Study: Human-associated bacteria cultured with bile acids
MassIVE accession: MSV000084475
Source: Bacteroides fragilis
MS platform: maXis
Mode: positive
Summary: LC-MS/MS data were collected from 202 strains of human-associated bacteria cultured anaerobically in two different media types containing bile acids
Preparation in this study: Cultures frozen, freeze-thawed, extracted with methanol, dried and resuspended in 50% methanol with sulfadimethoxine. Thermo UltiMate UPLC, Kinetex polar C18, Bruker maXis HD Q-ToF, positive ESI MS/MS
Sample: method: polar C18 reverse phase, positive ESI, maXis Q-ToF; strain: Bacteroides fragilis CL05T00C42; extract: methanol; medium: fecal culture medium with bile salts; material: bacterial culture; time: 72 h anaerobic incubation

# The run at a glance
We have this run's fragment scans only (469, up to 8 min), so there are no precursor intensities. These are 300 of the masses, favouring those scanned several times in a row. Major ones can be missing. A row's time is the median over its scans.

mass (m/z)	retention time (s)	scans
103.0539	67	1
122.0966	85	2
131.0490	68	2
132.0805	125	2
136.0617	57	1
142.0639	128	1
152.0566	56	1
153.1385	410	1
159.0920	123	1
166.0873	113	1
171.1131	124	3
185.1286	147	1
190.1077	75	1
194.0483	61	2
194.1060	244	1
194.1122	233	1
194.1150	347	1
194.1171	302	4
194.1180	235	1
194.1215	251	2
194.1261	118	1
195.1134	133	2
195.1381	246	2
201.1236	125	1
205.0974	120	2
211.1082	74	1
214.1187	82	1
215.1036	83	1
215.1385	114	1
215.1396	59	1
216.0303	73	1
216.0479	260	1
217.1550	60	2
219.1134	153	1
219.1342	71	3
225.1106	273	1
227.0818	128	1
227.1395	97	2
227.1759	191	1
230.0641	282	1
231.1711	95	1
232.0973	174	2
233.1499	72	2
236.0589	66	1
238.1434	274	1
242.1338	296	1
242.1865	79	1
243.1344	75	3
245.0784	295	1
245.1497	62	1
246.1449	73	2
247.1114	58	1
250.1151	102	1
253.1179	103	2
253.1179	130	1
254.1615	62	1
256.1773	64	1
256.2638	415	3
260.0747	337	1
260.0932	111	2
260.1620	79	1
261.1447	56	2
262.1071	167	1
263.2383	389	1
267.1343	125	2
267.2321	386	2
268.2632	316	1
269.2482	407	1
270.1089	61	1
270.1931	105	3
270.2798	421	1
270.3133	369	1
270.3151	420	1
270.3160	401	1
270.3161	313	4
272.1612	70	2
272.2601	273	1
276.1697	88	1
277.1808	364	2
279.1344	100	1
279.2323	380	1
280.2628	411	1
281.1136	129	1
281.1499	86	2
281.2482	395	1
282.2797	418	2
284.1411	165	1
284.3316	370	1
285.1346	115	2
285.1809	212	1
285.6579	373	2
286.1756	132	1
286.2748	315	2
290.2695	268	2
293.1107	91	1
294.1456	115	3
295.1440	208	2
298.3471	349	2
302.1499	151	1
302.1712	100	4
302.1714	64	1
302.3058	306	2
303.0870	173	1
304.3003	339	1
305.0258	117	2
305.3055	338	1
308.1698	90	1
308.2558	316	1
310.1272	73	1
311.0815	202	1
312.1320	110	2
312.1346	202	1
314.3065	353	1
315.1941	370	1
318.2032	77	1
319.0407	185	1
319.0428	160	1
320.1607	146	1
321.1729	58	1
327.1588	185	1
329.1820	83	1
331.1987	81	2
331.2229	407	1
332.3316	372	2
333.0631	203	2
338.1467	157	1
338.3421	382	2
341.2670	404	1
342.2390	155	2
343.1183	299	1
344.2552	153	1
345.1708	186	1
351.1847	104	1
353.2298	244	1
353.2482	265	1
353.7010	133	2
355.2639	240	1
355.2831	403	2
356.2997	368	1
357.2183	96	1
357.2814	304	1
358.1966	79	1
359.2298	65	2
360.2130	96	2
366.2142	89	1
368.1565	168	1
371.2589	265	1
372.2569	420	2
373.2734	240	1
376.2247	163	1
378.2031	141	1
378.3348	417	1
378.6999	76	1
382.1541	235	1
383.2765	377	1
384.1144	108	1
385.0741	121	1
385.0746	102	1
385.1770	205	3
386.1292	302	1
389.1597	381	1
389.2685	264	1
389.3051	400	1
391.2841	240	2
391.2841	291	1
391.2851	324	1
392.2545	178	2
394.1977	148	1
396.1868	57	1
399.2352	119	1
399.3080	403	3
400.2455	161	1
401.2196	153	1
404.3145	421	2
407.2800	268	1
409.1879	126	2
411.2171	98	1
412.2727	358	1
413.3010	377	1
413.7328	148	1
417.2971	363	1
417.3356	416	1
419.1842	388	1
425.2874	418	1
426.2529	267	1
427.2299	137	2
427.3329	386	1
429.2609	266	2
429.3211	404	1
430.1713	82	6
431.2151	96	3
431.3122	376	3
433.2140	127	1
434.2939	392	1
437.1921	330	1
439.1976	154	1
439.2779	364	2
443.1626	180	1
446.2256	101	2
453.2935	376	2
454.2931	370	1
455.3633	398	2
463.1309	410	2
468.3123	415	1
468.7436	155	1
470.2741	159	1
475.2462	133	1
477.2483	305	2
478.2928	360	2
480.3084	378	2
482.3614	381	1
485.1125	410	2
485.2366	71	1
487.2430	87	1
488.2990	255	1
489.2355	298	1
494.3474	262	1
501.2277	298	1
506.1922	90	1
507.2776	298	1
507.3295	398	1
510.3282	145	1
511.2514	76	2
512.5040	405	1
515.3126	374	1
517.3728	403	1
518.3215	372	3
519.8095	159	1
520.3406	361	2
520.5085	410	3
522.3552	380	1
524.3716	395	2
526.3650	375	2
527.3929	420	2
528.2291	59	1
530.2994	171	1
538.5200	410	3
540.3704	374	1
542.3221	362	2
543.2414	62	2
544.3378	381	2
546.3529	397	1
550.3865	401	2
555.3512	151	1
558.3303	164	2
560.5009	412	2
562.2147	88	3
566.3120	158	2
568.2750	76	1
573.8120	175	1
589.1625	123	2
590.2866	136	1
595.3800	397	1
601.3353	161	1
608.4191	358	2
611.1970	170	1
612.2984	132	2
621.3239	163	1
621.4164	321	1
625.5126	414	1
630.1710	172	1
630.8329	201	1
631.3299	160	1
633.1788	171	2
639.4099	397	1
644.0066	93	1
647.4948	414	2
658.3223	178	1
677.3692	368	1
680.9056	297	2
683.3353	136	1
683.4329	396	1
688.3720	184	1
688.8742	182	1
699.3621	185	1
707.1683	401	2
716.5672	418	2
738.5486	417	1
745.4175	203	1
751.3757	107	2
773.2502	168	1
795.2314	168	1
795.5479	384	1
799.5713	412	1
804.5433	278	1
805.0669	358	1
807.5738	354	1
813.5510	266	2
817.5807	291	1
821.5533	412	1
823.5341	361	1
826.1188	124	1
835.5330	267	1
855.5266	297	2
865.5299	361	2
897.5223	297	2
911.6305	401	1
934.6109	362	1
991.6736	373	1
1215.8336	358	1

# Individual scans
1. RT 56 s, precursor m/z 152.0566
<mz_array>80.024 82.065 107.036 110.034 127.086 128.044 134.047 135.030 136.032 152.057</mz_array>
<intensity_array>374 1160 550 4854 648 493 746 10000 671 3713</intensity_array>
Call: Putatively guanine (C5H5N5O, [M+H]+): Nc1nc(=O)c2[nH]cnc2[nH]1 No standard was run, so an isomer is possible. Compound class: Organoheterocyclic compounds > Imidazopyrimidines.
Assigned peaks:
  152.057 C5H6N5O+ (precursor)
  135.030 C5H3N4O+
  134.047 C5H4N5+
  110.034 C4H4N3O+

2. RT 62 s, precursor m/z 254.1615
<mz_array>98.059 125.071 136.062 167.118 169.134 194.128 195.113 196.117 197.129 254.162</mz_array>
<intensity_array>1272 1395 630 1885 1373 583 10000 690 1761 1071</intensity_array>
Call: Tentatively Verpacamide A, NC(N)=NCCCC1NC(=O)C2CCCN2C1=O or a related isomer (C11H19N5O2, [M+H]+).
Assigned peaks:
  254.162 C11H20N5O2+ (precursor)
  197.129 C10H17N2O2+
  195.113 C10H15N2O2+
  194.128 C10H16N3O+
  169.134 C9H17N2O+
  167.118 C9H15N2O+
  136.062 C5H6N5+
  125.071 C6H9N2O+
  98.059 C5H8NO+

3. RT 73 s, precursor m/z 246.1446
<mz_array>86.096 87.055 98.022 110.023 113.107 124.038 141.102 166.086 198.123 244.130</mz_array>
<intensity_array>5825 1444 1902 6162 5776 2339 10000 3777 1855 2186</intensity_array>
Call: Tentatively Asn-Leu, CC(C)CC(NC(=O)C(N)CC(N)=O)C(=O)O or a related isomer (C10H19N3O4, [M+H]+). Likely class: Carboxylic acids and derivatives.
Assigned peaks:
  198.123 C9H16N3O2+
  166.086 C9H12NO2+
  141.102 C7H13N2O+
  113.107 C6H13N2+
  110.023 C5H4NO2+
  87.055 C3H7N2O+
  86.096 C5H12N+

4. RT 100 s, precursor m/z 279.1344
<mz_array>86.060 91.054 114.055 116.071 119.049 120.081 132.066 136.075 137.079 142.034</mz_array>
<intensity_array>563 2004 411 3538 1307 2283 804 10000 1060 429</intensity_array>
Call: Tentative: tyrosyl-proline (C14H18N2O4, [M+H]+), NC(Cc1ccc(O)cc1)C(=O)N1CCCC1C(=O)O, or a close isomer. (Organic acids and derivatives / Carboxylic acids and derivatives).
Assigned peaks:
  136.075 C8H10NO+
  120.081 C8H10N+
  119.049 C8H7O+
  116.071 C5H10NO2+
  114.055 C5H8NO2+
  91.054 C7H7+

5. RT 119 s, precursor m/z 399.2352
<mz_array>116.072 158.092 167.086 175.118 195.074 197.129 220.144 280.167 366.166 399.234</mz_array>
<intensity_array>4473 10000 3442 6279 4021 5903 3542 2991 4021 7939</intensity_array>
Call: Tentatively Pyroglutamylisoleucylarginine, CCC(C)C(NC(=O)C1CCC(=O)N1)C(=O)NC(CCCN=C(N)N)C(=O)O or a related isomer (C17H30N6O5, [M+H]+). This scan alone may not settle the call.
Possible structures for C17H30N6O5 [M+H]+ (probability):
  Pyroglutamylisoleucylarginine, CCC(C)C(NC(=O)C1CCC(=O)N1)C(=O)NC(CCCN=C(N)N)C(=O)O 0.12
  CC(C)CC(NC(=O)C1CCC(=O)N1)C(=O)NC(CCCN=C(N)N)C(=O)O 0.11
  other 0.77
Assigned peaks:
  399.234 C17H31N6O5+ (precursor)
  220.144 C12H18N3O+
  197.129 C10H17N2O2+
  195.074 C7H9N5O2+•
  175.118 C6H15N4O2+
  167.086 C13H11+
  158.092 C6H12N3O2+

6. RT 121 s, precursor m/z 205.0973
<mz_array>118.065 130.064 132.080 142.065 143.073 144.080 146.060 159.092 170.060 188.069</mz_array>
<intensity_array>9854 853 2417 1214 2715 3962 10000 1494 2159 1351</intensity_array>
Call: C11H12N2O2, seen as [M+H]+. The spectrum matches Tryptophan, NC(Cc1c[nH]c2ccccc12)C(=O)O (MSI level 2). Isomers are not excluded. Compound class: Organoheterocyclic compounds > Indoles and derivatives.
Assigned peaks:
  170.060 C11H8NO+
  159.092 C10H11N2+ tryptophan immonium
  146.060 C9H8NO+
  144.080 C10H10N+
  143.073 C10H9N+•
  142.065 C10H8N+
  132.080 C9H10N+ (piece *Cc1c[nH]c2ccccc12)
  130.064 C9H8N+ indolylmethyl (quinolinium)
  118.065 C8H8N+ (piece *c1c[nH]c2ccccc12)

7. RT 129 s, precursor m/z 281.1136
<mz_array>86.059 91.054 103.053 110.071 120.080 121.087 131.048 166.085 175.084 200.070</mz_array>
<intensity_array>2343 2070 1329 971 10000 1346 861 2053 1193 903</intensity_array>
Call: Tentatively Asp-Phe, NC(CC(=O)O)C(=O)NC(Cc1ccccc1)C(=O)O or a related isomer (C13H16N2O5, [M+H]+). Likely class: Carboxylic acids and derivatives.
Assigned peaks:
  200.070 C12H10NO2+
  120.080 C8H10N+
  103.053 C8H7+
  91.054 C7H7+
  86.059 C4H8NO+

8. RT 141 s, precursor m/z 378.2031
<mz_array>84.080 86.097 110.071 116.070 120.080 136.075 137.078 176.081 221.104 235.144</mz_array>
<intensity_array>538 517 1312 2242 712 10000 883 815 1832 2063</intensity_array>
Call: [M+H]+ of C19H27N3O5; probably Tyr-Val-Pro, CC(C)C(NC(=O)C(N)Cc1ccc(O)cc1)C(=O)N1CCCC1C(=O)O or a near isomer. Likely class: Carboxylic acids and derivatives.
Assigned peaks:
  235.144 C13H19N2O2+
  221.104 C12H15NO3+•
  176.081 C9H10N3O+
  136.075 C8H10NO+
  120.080 C8H10N+
  116.070 C5H10NO2+
  110.071 C5H8N3+

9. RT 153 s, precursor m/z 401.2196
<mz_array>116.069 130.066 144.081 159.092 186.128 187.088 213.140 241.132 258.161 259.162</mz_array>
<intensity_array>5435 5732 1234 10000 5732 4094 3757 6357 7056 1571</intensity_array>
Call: [M+H]+ of C21H28N4O4; probably CC(C)C(NC(=O)C(N)Cc1c[nH]c2ccccc12)C(=O)N1CCCC1C(=O)O or a near isomer. Likely class: Carboxylic acids and derivatives.
Assigned peaks:
  258.161 C17H22O2+•
  241.132 C15H17N2O+
  186.128 C13H16N+
  159.092 C10H11N2+
  144.081 C10H10N+
  130.066 C9H8N+

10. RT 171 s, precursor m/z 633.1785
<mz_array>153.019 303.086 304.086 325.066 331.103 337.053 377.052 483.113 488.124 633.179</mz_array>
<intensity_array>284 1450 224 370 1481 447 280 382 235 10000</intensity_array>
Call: [M+Na]+ of C28H34O15; probably Hesperidin, COc1ccc(C2CC(=O)c3c(O)cc(OC4OC(COC5OC(C)C(O)C(O)C5O)C(O)C(O)C4O)cc3O2)cc1O or a near isomer. Likely class: Flavonoids.
Possible structures for C28H34O15 [M+Na]+ (probability):
  Hesperidin, COc1ccc(C2CC(=O)c3c(O)cc(OC4OC(COC5OC(C)C(O)C(O)C5O)C(O)C(O)C4O)cc3O2)cc1O 0.29
  Neohesperidin, COc1ccc(C2CC(=O)c3c(O)cc(OC4OC(CO)C(O)C(O)C4OC4OC(C)C(O)C(O)C4O)cc3O2)cc1O 0.10
  COc1cc(C2CC(=O)c3c(O)cc(OC4OC(CO)C(O)C(O)C4OC4OC(C)C(O)C(O)C4O)cc3O2)ccc1O 0.04
  other 0.57
Assigned peaks:
  633.179 C28H34NaO15+ (precursor)
  483.113 C21H23O13+
  331.103 C14H19O9+
  303.086 C16H15O6+
  153.019 C7H5O4+

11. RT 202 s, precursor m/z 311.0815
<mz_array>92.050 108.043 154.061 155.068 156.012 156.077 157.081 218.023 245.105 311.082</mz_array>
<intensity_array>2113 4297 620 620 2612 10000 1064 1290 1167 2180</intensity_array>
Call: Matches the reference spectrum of Sulfadimethoxine. Formula C12H14N4O4S, ion [M+H]+, structure COc1cc(NS(=O)(=O)c2ccc(N)cc2)nc(OC)n1. The isomer Sulfadoxine (COc1ncnc(NS(=O)(=O)c2ccc(N)cc2)c1OC) fits about as well. (Benzene and substituted derivatives).
Assigned peaks:
  311.082 C12H15N4O4S+ (precursor)
  218.023 C6H8N3O4S+
  156.077 C6H10N3O2+
  156.012 C6H6NO2S+
  154.061 C6H8N3O2+
  108.043 C4H4N4+•
  92.050 C6H6N+

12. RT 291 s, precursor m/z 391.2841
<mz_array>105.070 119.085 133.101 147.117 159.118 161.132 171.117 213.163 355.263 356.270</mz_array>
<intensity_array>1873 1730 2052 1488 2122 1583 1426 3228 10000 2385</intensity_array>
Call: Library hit: cholic acid; C24H40O5; [M+H-H2O]+; CC(CCC(=O)O)C1CCC2C3C(O)CC4CC(O)CCC4(C)C3CC(O)C12C. Could also be CC(CCC(=O)O)C1CCC2(O)C3C(O)CC4CC(O)CCC4(C)C3CCC12C. Compound class: Lipids and lipid-like molecules > Steroids and steroid derivatives.
Assigned peaks:
  356.270 C24H36O2+•
  355.263 C24H35O2+
  213.163 C16H21+
  171.117 C13H15+
  161.132 C12H17+
  147.117 C11H15+
  133.101 C10H13+
  119.085 C9H11+
  105.070 C8H9+

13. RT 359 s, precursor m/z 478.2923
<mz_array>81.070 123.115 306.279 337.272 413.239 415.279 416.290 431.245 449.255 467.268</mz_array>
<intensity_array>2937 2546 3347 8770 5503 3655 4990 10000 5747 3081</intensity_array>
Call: [M+H]+ of LPE 18:2, C23H44NO7P (rule-based lipid annotation).
Assigned peaks:
  416.290 C22H43NO4P+
  337.272 C21H37O3+
  306.279 C20H36NO+
  81.070 C6H9+

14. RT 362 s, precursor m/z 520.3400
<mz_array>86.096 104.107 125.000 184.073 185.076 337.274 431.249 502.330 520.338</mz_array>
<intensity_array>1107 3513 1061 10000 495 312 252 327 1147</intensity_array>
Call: LPC 18:2, C26H50NO7P, [M+H]+; lysophosphatidylcholine by its class-specific fragments. The chain is known only by its carbons and double bonds.
Assigned peaks:
  520.338 C26H51NO7P+ (precursor)
  184.073 C5H15NO4P+
  125.000 C2H6O4P+
  104.107 C5H14NO+
  86.096 C5H12N+

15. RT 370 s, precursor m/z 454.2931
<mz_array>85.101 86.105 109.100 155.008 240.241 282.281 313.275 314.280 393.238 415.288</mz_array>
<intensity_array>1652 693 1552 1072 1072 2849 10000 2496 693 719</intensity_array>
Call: lysophosphatidylethanolamine; LPE 16:0; C21H44NO7P; [M+H]+. Branching and the place of the chain on the backbone are not determined.
Assigned peaks:
  393.238 C19H38O6P+
  85.101 C6H13+

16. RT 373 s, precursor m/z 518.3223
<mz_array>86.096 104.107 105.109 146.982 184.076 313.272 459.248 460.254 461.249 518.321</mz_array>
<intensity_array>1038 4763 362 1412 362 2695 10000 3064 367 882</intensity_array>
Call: C24H50NO7P, [M+Na]+: LPC 16:0 or an isomer (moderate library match). The spectrum gives chain length, not branching or attachment site. Class: lysophosphatidylcholine.
Assigned peaks:
  518.321 C24H50NNaO7P+ (precursor)
  459.248 C21H41NaO7P+
  313.272 C19H37O3+
  146.982 C2H5NaO4P+
  104.107 C5H14NO+
  86.096 C5H12N+

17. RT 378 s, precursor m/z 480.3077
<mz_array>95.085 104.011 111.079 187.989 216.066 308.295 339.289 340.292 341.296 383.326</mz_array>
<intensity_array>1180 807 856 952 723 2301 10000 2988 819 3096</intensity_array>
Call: lysophosphatidylethanolamine; LPE 18:1; C23H46NO7P; [M+H]+.
Assigned peaks:
  339.289 C21H39O3+
  308.295 C20H38NO+
  95.085 C7H11+

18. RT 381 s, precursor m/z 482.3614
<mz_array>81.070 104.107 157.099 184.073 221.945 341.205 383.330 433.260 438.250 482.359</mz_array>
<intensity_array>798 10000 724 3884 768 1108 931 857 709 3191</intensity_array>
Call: Likely the lipid LPC O-16:0 (C24H52NO6P, [M+H]+). This scan alone may not settle the call.
Assigned peaks:
  482.359 C24H53NO6P+ (precursor)
  184.073 C5H15NO4P+
  104.107 C5H14NO+
  81.070 C6H9+

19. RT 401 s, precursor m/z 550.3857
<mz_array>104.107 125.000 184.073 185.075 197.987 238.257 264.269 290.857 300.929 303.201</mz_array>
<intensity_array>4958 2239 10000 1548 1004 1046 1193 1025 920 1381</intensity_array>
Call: [M+H]+ of LPC 20:1, C28H56NO7P (rule-based lipid annotation). Double-bond position and branching are not determined.
Assigned peaks:
  264.269 C18H34N+
  184.073 C5H15NO4P+
  125.000 C2H6O4P+
  104.107 C5H14NO+

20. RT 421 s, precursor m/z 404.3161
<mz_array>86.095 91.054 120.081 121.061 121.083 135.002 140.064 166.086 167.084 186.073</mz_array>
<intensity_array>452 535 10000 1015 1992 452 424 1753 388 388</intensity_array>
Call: [M+H]+ of C25H41NO3; probably Phe-C16:0, CCCCCCCCCCCCCCCC(=O)NC(Cc1ccccc1)C(=O)O or a near isomer. This scan alone may not settle the call.
Possible structures for C25H41NO3 [M+H]+ (probability):
  Phe-C16:0, CCCCCCCCCCCCCCCC(=O)NC(Cc1ccccc1)C(=O)O 0.43
  other 0.57
Assigned peaks:
  166.086 C9H12NO2+
  120.081 C8H10N+
  91.054 C7H7+

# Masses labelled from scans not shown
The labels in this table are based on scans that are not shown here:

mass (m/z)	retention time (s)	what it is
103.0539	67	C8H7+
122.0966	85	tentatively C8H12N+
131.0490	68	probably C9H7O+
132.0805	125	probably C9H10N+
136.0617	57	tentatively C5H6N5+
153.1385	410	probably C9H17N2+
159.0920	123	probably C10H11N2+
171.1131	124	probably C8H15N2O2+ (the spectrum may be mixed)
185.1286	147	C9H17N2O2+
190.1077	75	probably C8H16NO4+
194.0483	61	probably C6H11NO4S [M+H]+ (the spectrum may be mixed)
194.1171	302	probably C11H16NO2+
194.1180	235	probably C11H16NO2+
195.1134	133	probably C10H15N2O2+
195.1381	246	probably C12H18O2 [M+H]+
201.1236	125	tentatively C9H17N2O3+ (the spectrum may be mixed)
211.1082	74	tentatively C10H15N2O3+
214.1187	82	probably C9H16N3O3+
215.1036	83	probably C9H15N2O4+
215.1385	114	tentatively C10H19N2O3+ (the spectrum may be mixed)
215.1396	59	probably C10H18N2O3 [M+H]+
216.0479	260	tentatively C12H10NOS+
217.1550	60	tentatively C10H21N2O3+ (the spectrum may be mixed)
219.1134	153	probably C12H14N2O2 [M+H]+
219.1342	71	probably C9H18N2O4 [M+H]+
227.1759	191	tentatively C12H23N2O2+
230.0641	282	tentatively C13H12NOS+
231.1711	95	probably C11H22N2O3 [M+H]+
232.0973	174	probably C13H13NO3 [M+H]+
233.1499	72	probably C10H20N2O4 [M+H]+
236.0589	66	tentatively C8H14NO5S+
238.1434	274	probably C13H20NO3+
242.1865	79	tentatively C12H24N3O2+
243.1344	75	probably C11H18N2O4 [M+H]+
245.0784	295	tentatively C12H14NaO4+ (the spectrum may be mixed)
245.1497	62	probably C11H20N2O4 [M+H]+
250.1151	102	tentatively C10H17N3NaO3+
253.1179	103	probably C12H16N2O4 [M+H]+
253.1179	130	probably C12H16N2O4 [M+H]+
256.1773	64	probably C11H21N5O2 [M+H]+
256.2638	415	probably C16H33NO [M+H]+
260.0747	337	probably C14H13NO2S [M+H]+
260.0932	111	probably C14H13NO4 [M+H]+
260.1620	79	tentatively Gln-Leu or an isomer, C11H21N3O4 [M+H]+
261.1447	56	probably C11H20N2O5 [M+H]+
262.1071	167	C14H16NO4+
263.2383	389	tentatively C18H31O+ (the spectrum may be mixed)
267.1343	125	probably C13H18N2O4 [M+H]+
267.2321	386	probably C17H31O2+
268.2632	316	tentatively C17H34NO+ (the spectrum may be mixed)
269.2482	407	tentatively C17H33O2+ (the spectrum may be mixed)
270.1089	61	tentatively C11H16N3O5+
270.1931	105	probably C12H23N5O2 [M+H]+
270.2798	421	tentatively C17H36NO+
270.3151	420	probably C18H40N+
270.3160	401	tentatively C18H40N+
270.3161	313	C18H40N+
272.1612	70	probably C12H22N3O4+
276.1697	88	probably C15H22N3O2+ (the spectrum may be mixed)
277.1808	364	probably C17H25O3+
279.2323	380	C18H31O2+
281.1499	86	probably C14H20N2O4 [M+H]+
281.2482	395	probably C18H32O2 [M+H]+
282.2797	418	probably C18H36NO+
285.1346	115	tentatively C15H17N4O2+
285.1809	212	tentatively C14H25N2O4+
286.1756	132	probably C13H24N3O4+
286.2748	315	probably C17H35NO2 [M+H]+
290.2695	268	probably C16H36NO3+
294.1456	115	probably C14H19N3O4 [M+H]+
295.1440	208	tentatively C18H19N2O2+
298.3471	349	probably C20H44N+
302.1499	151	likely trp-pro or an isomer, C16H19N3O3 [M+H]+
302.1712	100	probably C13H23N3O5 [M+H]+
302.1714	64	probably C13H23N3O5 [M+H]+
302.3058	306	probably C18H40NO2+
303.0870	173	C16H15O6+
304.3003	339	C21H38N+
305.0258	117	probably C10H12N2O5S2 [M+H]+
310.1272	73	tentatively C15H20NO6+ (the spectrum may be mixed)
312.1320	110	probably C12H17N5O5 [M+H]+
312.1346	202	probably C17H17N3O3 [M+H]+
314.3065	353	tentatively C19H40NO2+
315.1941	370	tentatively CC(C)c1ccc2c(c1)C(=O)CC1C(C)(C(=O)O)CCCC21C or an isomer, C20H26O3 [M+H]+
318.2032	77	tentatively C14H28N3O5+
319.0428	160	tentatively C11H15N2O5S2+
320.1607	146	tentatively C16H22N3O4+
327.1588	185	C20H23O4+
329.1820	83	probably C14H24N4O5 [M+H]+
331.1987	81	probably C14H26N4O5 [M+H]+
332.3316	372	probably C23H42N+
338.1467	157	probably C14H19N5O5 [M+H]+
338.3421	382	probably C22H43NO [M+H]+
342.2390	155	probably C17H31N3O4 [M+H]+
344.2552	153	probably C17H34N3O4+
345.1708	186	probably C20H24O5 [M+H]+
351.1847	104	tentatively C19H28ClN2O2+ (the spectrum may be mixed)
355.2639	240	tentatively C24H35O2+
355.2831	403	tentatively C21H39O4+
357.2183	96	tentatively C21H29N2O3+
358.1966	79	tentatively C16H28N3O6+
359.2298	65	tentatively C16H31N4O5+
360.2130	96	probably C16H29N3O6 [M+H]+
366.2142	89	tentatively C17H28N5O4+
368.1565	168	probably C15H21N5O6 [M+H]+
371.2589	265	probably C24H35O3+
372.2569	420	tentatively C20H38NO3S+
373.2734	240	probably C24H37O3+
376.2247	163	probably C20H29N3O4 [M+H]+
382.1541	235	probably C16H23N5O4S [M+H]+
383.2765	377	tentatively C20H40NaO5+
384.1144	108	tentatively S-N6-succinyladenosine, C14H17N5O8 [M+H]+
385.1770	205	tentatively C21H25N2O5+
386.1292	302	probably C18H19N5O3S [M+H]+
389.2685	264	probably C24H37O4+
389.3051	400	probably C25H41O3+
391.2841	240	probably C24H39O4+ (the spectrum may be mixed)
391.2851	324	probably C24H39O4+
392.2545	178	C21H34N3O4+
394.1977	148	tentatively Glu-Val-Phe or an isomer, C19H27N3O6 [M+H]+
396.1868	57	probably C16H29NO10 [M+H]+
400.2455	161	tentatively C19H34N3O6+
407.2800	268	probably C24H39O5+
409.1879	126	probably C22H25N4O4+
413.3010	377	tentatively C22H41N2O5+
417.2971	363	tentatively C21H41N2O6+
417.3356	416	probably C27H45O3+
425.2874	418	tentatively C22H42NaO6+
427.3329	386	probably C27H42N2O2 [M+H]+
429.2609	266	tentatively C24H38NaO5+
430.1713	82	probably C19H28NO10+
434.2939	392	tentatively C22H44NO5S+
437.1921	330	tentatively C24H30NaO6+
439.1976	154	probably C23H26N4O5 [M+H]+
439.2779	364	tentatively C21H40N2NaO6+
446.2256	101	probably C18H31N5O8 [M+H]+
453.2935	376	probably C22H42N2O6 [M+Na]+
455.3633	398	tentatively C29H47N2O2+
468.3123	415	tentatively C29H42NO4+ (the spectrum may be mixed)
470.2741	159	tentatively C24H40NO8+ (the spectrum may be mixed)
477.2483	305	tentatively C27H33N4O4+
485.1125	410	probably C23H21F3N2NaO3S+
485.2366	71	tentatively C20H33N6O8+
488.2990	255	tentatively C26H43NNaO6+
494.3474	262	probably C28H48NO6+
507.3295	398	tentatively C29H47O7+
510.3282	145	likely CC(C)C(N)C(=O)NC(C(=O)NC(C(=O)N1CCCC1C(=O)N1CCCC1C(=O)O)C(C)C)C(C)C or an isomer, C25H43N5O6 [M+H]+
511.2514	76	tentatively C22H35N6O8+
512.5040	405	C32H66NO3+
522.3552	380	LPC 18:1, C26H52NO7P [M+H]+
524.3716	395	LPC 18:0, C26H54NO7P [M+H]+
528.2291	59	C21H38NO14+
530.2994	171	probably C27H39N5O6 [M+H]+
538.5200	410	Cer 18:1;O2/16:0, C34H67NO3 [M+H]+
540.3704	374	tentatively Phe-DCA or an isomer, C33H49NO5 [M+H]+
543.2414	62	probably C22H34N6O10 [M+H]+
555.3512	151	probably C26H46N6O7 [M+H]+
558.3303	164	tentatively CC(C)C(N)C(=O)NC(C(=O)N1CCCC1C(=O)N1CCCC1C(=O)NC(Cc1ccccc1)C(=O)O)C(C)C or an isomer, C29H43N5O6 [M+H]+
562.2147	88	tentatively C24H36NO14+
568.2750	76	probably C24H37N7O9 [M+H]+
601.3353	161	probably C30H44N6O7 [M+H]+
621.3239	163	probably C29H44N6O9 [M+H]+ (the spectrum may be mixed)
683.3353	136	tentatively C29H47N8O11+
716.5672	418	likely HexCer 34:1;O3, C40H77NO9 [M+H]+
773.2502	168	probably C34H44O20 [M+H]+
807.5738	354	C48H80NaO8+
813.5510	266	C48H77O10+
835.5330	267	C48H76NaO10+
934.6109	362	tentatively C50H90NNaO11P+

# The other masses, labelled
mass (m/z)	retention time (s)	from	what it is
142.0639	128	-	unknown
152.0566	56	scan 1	putatively guanine, C5H5N5O [M+H]+
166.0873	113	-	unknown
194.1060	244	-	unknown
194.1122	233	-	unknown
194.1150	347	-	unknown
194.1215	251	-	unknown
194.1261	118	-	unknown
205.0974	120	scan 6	putatively Tryptophan, C11H12N2O2 [M+H]+
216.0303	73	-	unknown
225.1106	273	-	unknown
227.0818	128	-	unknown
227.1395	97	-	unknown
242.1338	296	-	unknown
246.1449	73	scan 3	tentatively Asn-Leu or an isomer, C10H19N3O4 [M+H]+
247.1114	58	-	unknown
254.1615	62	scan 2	tentatively Verpacamide A or an isomer, C11H19N5O2 [M+H]+
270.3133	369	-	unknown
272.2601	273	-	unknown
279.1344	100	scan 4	tentatively tyrosyl-proline or an isomer, C14H18N2O4 [M+H]+
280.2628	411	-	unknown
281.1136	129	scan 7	tentatively Asp-Phe or an isomer, C13H16N2O5 [M+H]+
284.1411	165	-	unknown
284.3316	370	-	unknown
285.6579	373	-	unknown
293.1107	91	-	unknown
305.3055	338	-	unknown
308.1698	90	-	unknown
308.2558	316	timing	probably [M+Na]+ of the molecule that gives 286.2748 (C17H35NO2)
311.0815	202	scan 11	putatively Sulfadimethoxine or an isomer, C12H14N4O4S [M+H]+, often an added standard
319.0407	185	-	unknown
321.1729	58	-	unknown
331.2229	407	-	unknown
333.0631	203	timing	probably [M+Na]+ of the molecule that gives 311.0815 (putatively Sulfadimethoxine or an isomer), often an added standard
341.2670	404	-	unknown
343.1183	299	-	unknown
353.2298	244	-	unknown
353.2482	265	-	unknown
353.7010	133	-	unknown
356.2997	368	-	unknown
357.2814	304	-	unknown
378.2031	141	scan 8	likely Tyr-Val-Pro or an isomer, C19H27N3O5 [M+H]+
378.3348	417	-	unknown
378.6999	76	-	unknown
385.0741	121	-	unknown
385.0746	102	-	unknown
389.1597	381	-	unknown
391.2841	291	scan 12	putatively cholic acid or an isomer, C24H40O5 [M+H-H2O]+
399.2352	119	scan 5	tentatively Pyroglutamylisoleucylarginine or an isomer, C17H30N6O5 [M+H]+
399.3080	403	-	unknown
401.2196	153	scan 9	likely CC(C)C(NC(=O)C(N)Cc1c[nH]c2ccccc12)C(=O)N1CCCC1C(=O)O or an isomer, C21H28N4O4 [M+H]+
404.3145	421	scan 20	likely Phe-C16:0 or an isomer, C25H41NO3 [M+H]+
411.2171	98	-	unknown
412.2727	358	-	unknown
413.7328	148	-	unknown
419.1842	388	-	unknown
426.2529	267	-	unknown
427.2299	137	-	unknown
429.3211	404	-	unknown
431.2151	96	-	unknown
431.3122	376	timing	probably [M+H]+ of the molecule that gives 453.2935 (C22H42N2O6)
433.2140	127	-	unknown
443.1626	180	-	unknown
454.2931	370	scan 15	LPE 16:0, C21H44NO7P [M+H]+
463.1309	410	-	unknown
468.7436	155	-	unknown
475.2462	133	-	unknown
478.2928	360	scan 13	LPE 18:2, C23H44NO7P [M+H]+
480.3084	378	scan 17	LPE 18:1, C23H46NO7P [M+H]+
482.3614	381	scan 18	likely LPC O-16:0, C24H52NO6P [M+H]+
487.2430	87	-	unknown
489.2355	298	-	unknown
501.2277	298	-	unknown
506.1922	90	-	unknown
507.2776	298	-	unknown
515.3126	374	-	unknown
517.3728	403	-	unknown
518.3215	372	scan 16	tentatively LPC 16:0 or an isomer, C24H50NO7P [M+Na]+
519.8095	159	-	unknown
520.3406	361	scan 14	LPC 18:2, C26H50NO7P [M+H]+
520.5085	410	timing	probably [M+H-H2O]+ of the molecule that gives 538.5200 (Cer 18:1;O2/16:0)
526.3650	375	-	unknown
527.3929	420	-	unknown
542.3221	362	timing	probably [M+Na]+ of the molecule that gives 520.3406 (LPC 18:2)
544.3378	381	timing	probably [M+Na]+ of the molecule that gives 522.3552 (LPC 18:1)
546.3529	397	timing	probably [M+Na]+ of the molecule that gives 524.3716 (LPC 18:0)
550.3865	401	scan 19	LPC 20:1, C28H56NO7P [M+H]+
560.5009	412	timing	probably [M+Na]+ of the molecule that gives 538.5200 (Cer 18:1;O2/16:0)
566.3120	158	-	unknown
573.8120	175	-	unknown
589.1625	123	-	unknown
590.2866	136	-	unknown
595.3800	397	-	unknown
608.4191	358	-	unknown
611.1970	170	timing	probably [M+H]+ of the molecule that gives 633.1788 (likely Hesperidin or an isomer)
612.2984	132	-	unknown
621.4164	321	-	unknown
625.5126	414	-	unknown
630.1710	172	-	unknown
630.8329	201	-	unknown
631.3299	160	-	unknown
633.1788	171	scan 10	likely Hesperidin or an isomer, C28H34O15 [M+Na]+
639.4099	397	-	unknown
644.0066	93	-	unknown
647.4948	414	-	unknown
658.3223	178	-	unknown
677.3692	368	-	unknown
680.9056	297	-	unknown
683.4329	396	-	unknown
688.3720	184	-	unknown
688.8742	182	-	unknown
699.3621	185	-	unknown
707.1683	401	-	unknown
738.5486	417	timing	probably [M+Na]+ of the molecule that gives 716.5672 (likely HexCer 34:1;O3)
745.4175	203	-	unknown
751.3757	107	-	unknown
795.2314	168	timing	probably [M+Na]+ of the molecule that gives 773.2502 (C34H44O20)
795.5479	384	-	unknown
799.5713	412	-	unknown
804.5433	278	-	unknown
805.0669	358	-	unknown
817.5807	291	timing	probably [2M+H]+ of the molecule that gives 391.2841 (putatively cholic acid or an isomer)
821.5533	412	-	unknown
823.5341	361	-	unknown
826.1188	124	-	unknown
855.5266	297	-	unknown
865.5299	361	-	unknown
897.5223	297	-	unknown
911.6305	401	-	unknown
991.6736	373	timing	probably [2M+H]+ of the molecule that gives 518.3215 (tentatively LPC 16:0 or an isomer)
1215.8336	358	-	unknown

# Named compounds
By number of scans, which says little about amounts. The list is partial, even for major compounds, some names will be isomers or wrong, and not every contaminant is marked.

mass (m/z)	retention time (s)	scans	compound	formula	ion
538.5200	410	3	Cer 18:1;O2/16:0	C34H67NO3	[M+H]+
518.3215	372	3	tentatively LPC 16:0 or an isomer	C24H50NO7P	[M+Na]+
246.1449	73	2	tentatively Asn-Leu or an isomer	C10H19N3O4	[M+H]+
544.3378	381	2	LPC 18:1	C26H52NO7P	probably [M+Na]+
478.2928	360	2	LPE 18:2	C23H44NO7P	[M+H]+
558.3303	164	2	tentatively CC(C)C(N)C(=O)NC(C(=O)N1CCCC1C(=O)N1CCCC1C(=O)NC(Cc1ccccc1)C(=O)O)C(C)C or an isomer	C29H43N5O6	[M+H]+
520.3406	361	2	LPC 18:2	C26H50NO7P	[M+H]+
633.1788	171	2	likely Hesperidin or an isomer	C28H34O15	[M+Na]+
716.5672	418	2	likely HexCer 34:1;O3	C40H77NO9	[M+H]+
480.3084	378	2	LPE 18:1	C23H46NO7P	[M+H]+
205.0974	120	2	putatively Tryptophan	C11H12N2O2	[M+H]+
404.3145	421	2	likely Phe-C16:0 or an isomer	C25H41NO3	[M+H]+
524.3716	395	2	LPC 18:0	C26H54NO7P	[M+H]+
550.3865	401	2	LPC 20:1	C28H56NO7P	[M+H]+
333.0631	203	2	putatively Sulfadimethoxine or an isomer, often an added standard	C12H14N4O4S	probably [M+Na]+
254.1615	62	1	tentatively Verpacamide A or an isomer	C11H19N5O2	[M+H]+
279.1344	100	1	tentatively tyrosyl-proline or an isomer	C14H18N2O4	[M+H]+
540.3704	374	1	tentatively Phe-DCA or an isomer	C33H49NO5	[M+H]+
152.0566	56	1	putatively guanine	C5H5N5O	[M+H]+
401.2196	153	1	likely CC(C)C(NC(=O)C(N)Cc1c[nH]c2ccccc12)C(=O)N1CCCC1C(=O)O or an isomer	C21H28N4O4	[M+H]+
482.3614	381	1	likely LPC O-16:0	C24H52NO6P	[M+H]+
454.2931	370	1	LPE 16:0	C21H44NO7P	[M+H]+
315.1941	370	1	tentatively CC(C)c1ccc2c(c1)C(=O)CC1C(C)(C(=O)O)CCCC21C or an isomer	C20H26O3	[M+H]+
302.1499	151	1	likely trp-pro or an isomer	C16H19N3O3	[M+H]+
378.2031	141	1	likely Tyr-Val-Pro or an isomer	C19H27N3O5	[M+H]+
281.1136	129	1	tentatively Asp-Phe or an isomer	C13H16N2O5	[M+H]+
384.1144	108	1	tentatively S-N6-succinyladenosine	C14H17N5O8	[M+H]+
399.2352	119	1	tentatively Pyroglutamylisoleucylarginine or an isomer	C17H30N6O5	[M+H]+
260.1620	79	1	tentatively Gln-Leu or an isomer	C11H21N3O4	[M+H]+
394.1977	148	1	tentatively Glu-Val-Phe or an isomer	C19H27N3O6	[M+H]+
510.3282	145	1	likely CC(C)C(N)C(=O)NC(C(=O)NC(C(=O)N1CCCC1C(=O)N1CCCC1C(=O)O)C(C)C)C(C)C or an isomer	C25H43N5O6	[M+H]+
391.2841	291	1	putatively cholic acid or an isomer	C24H40O5	[M+H-H2O]+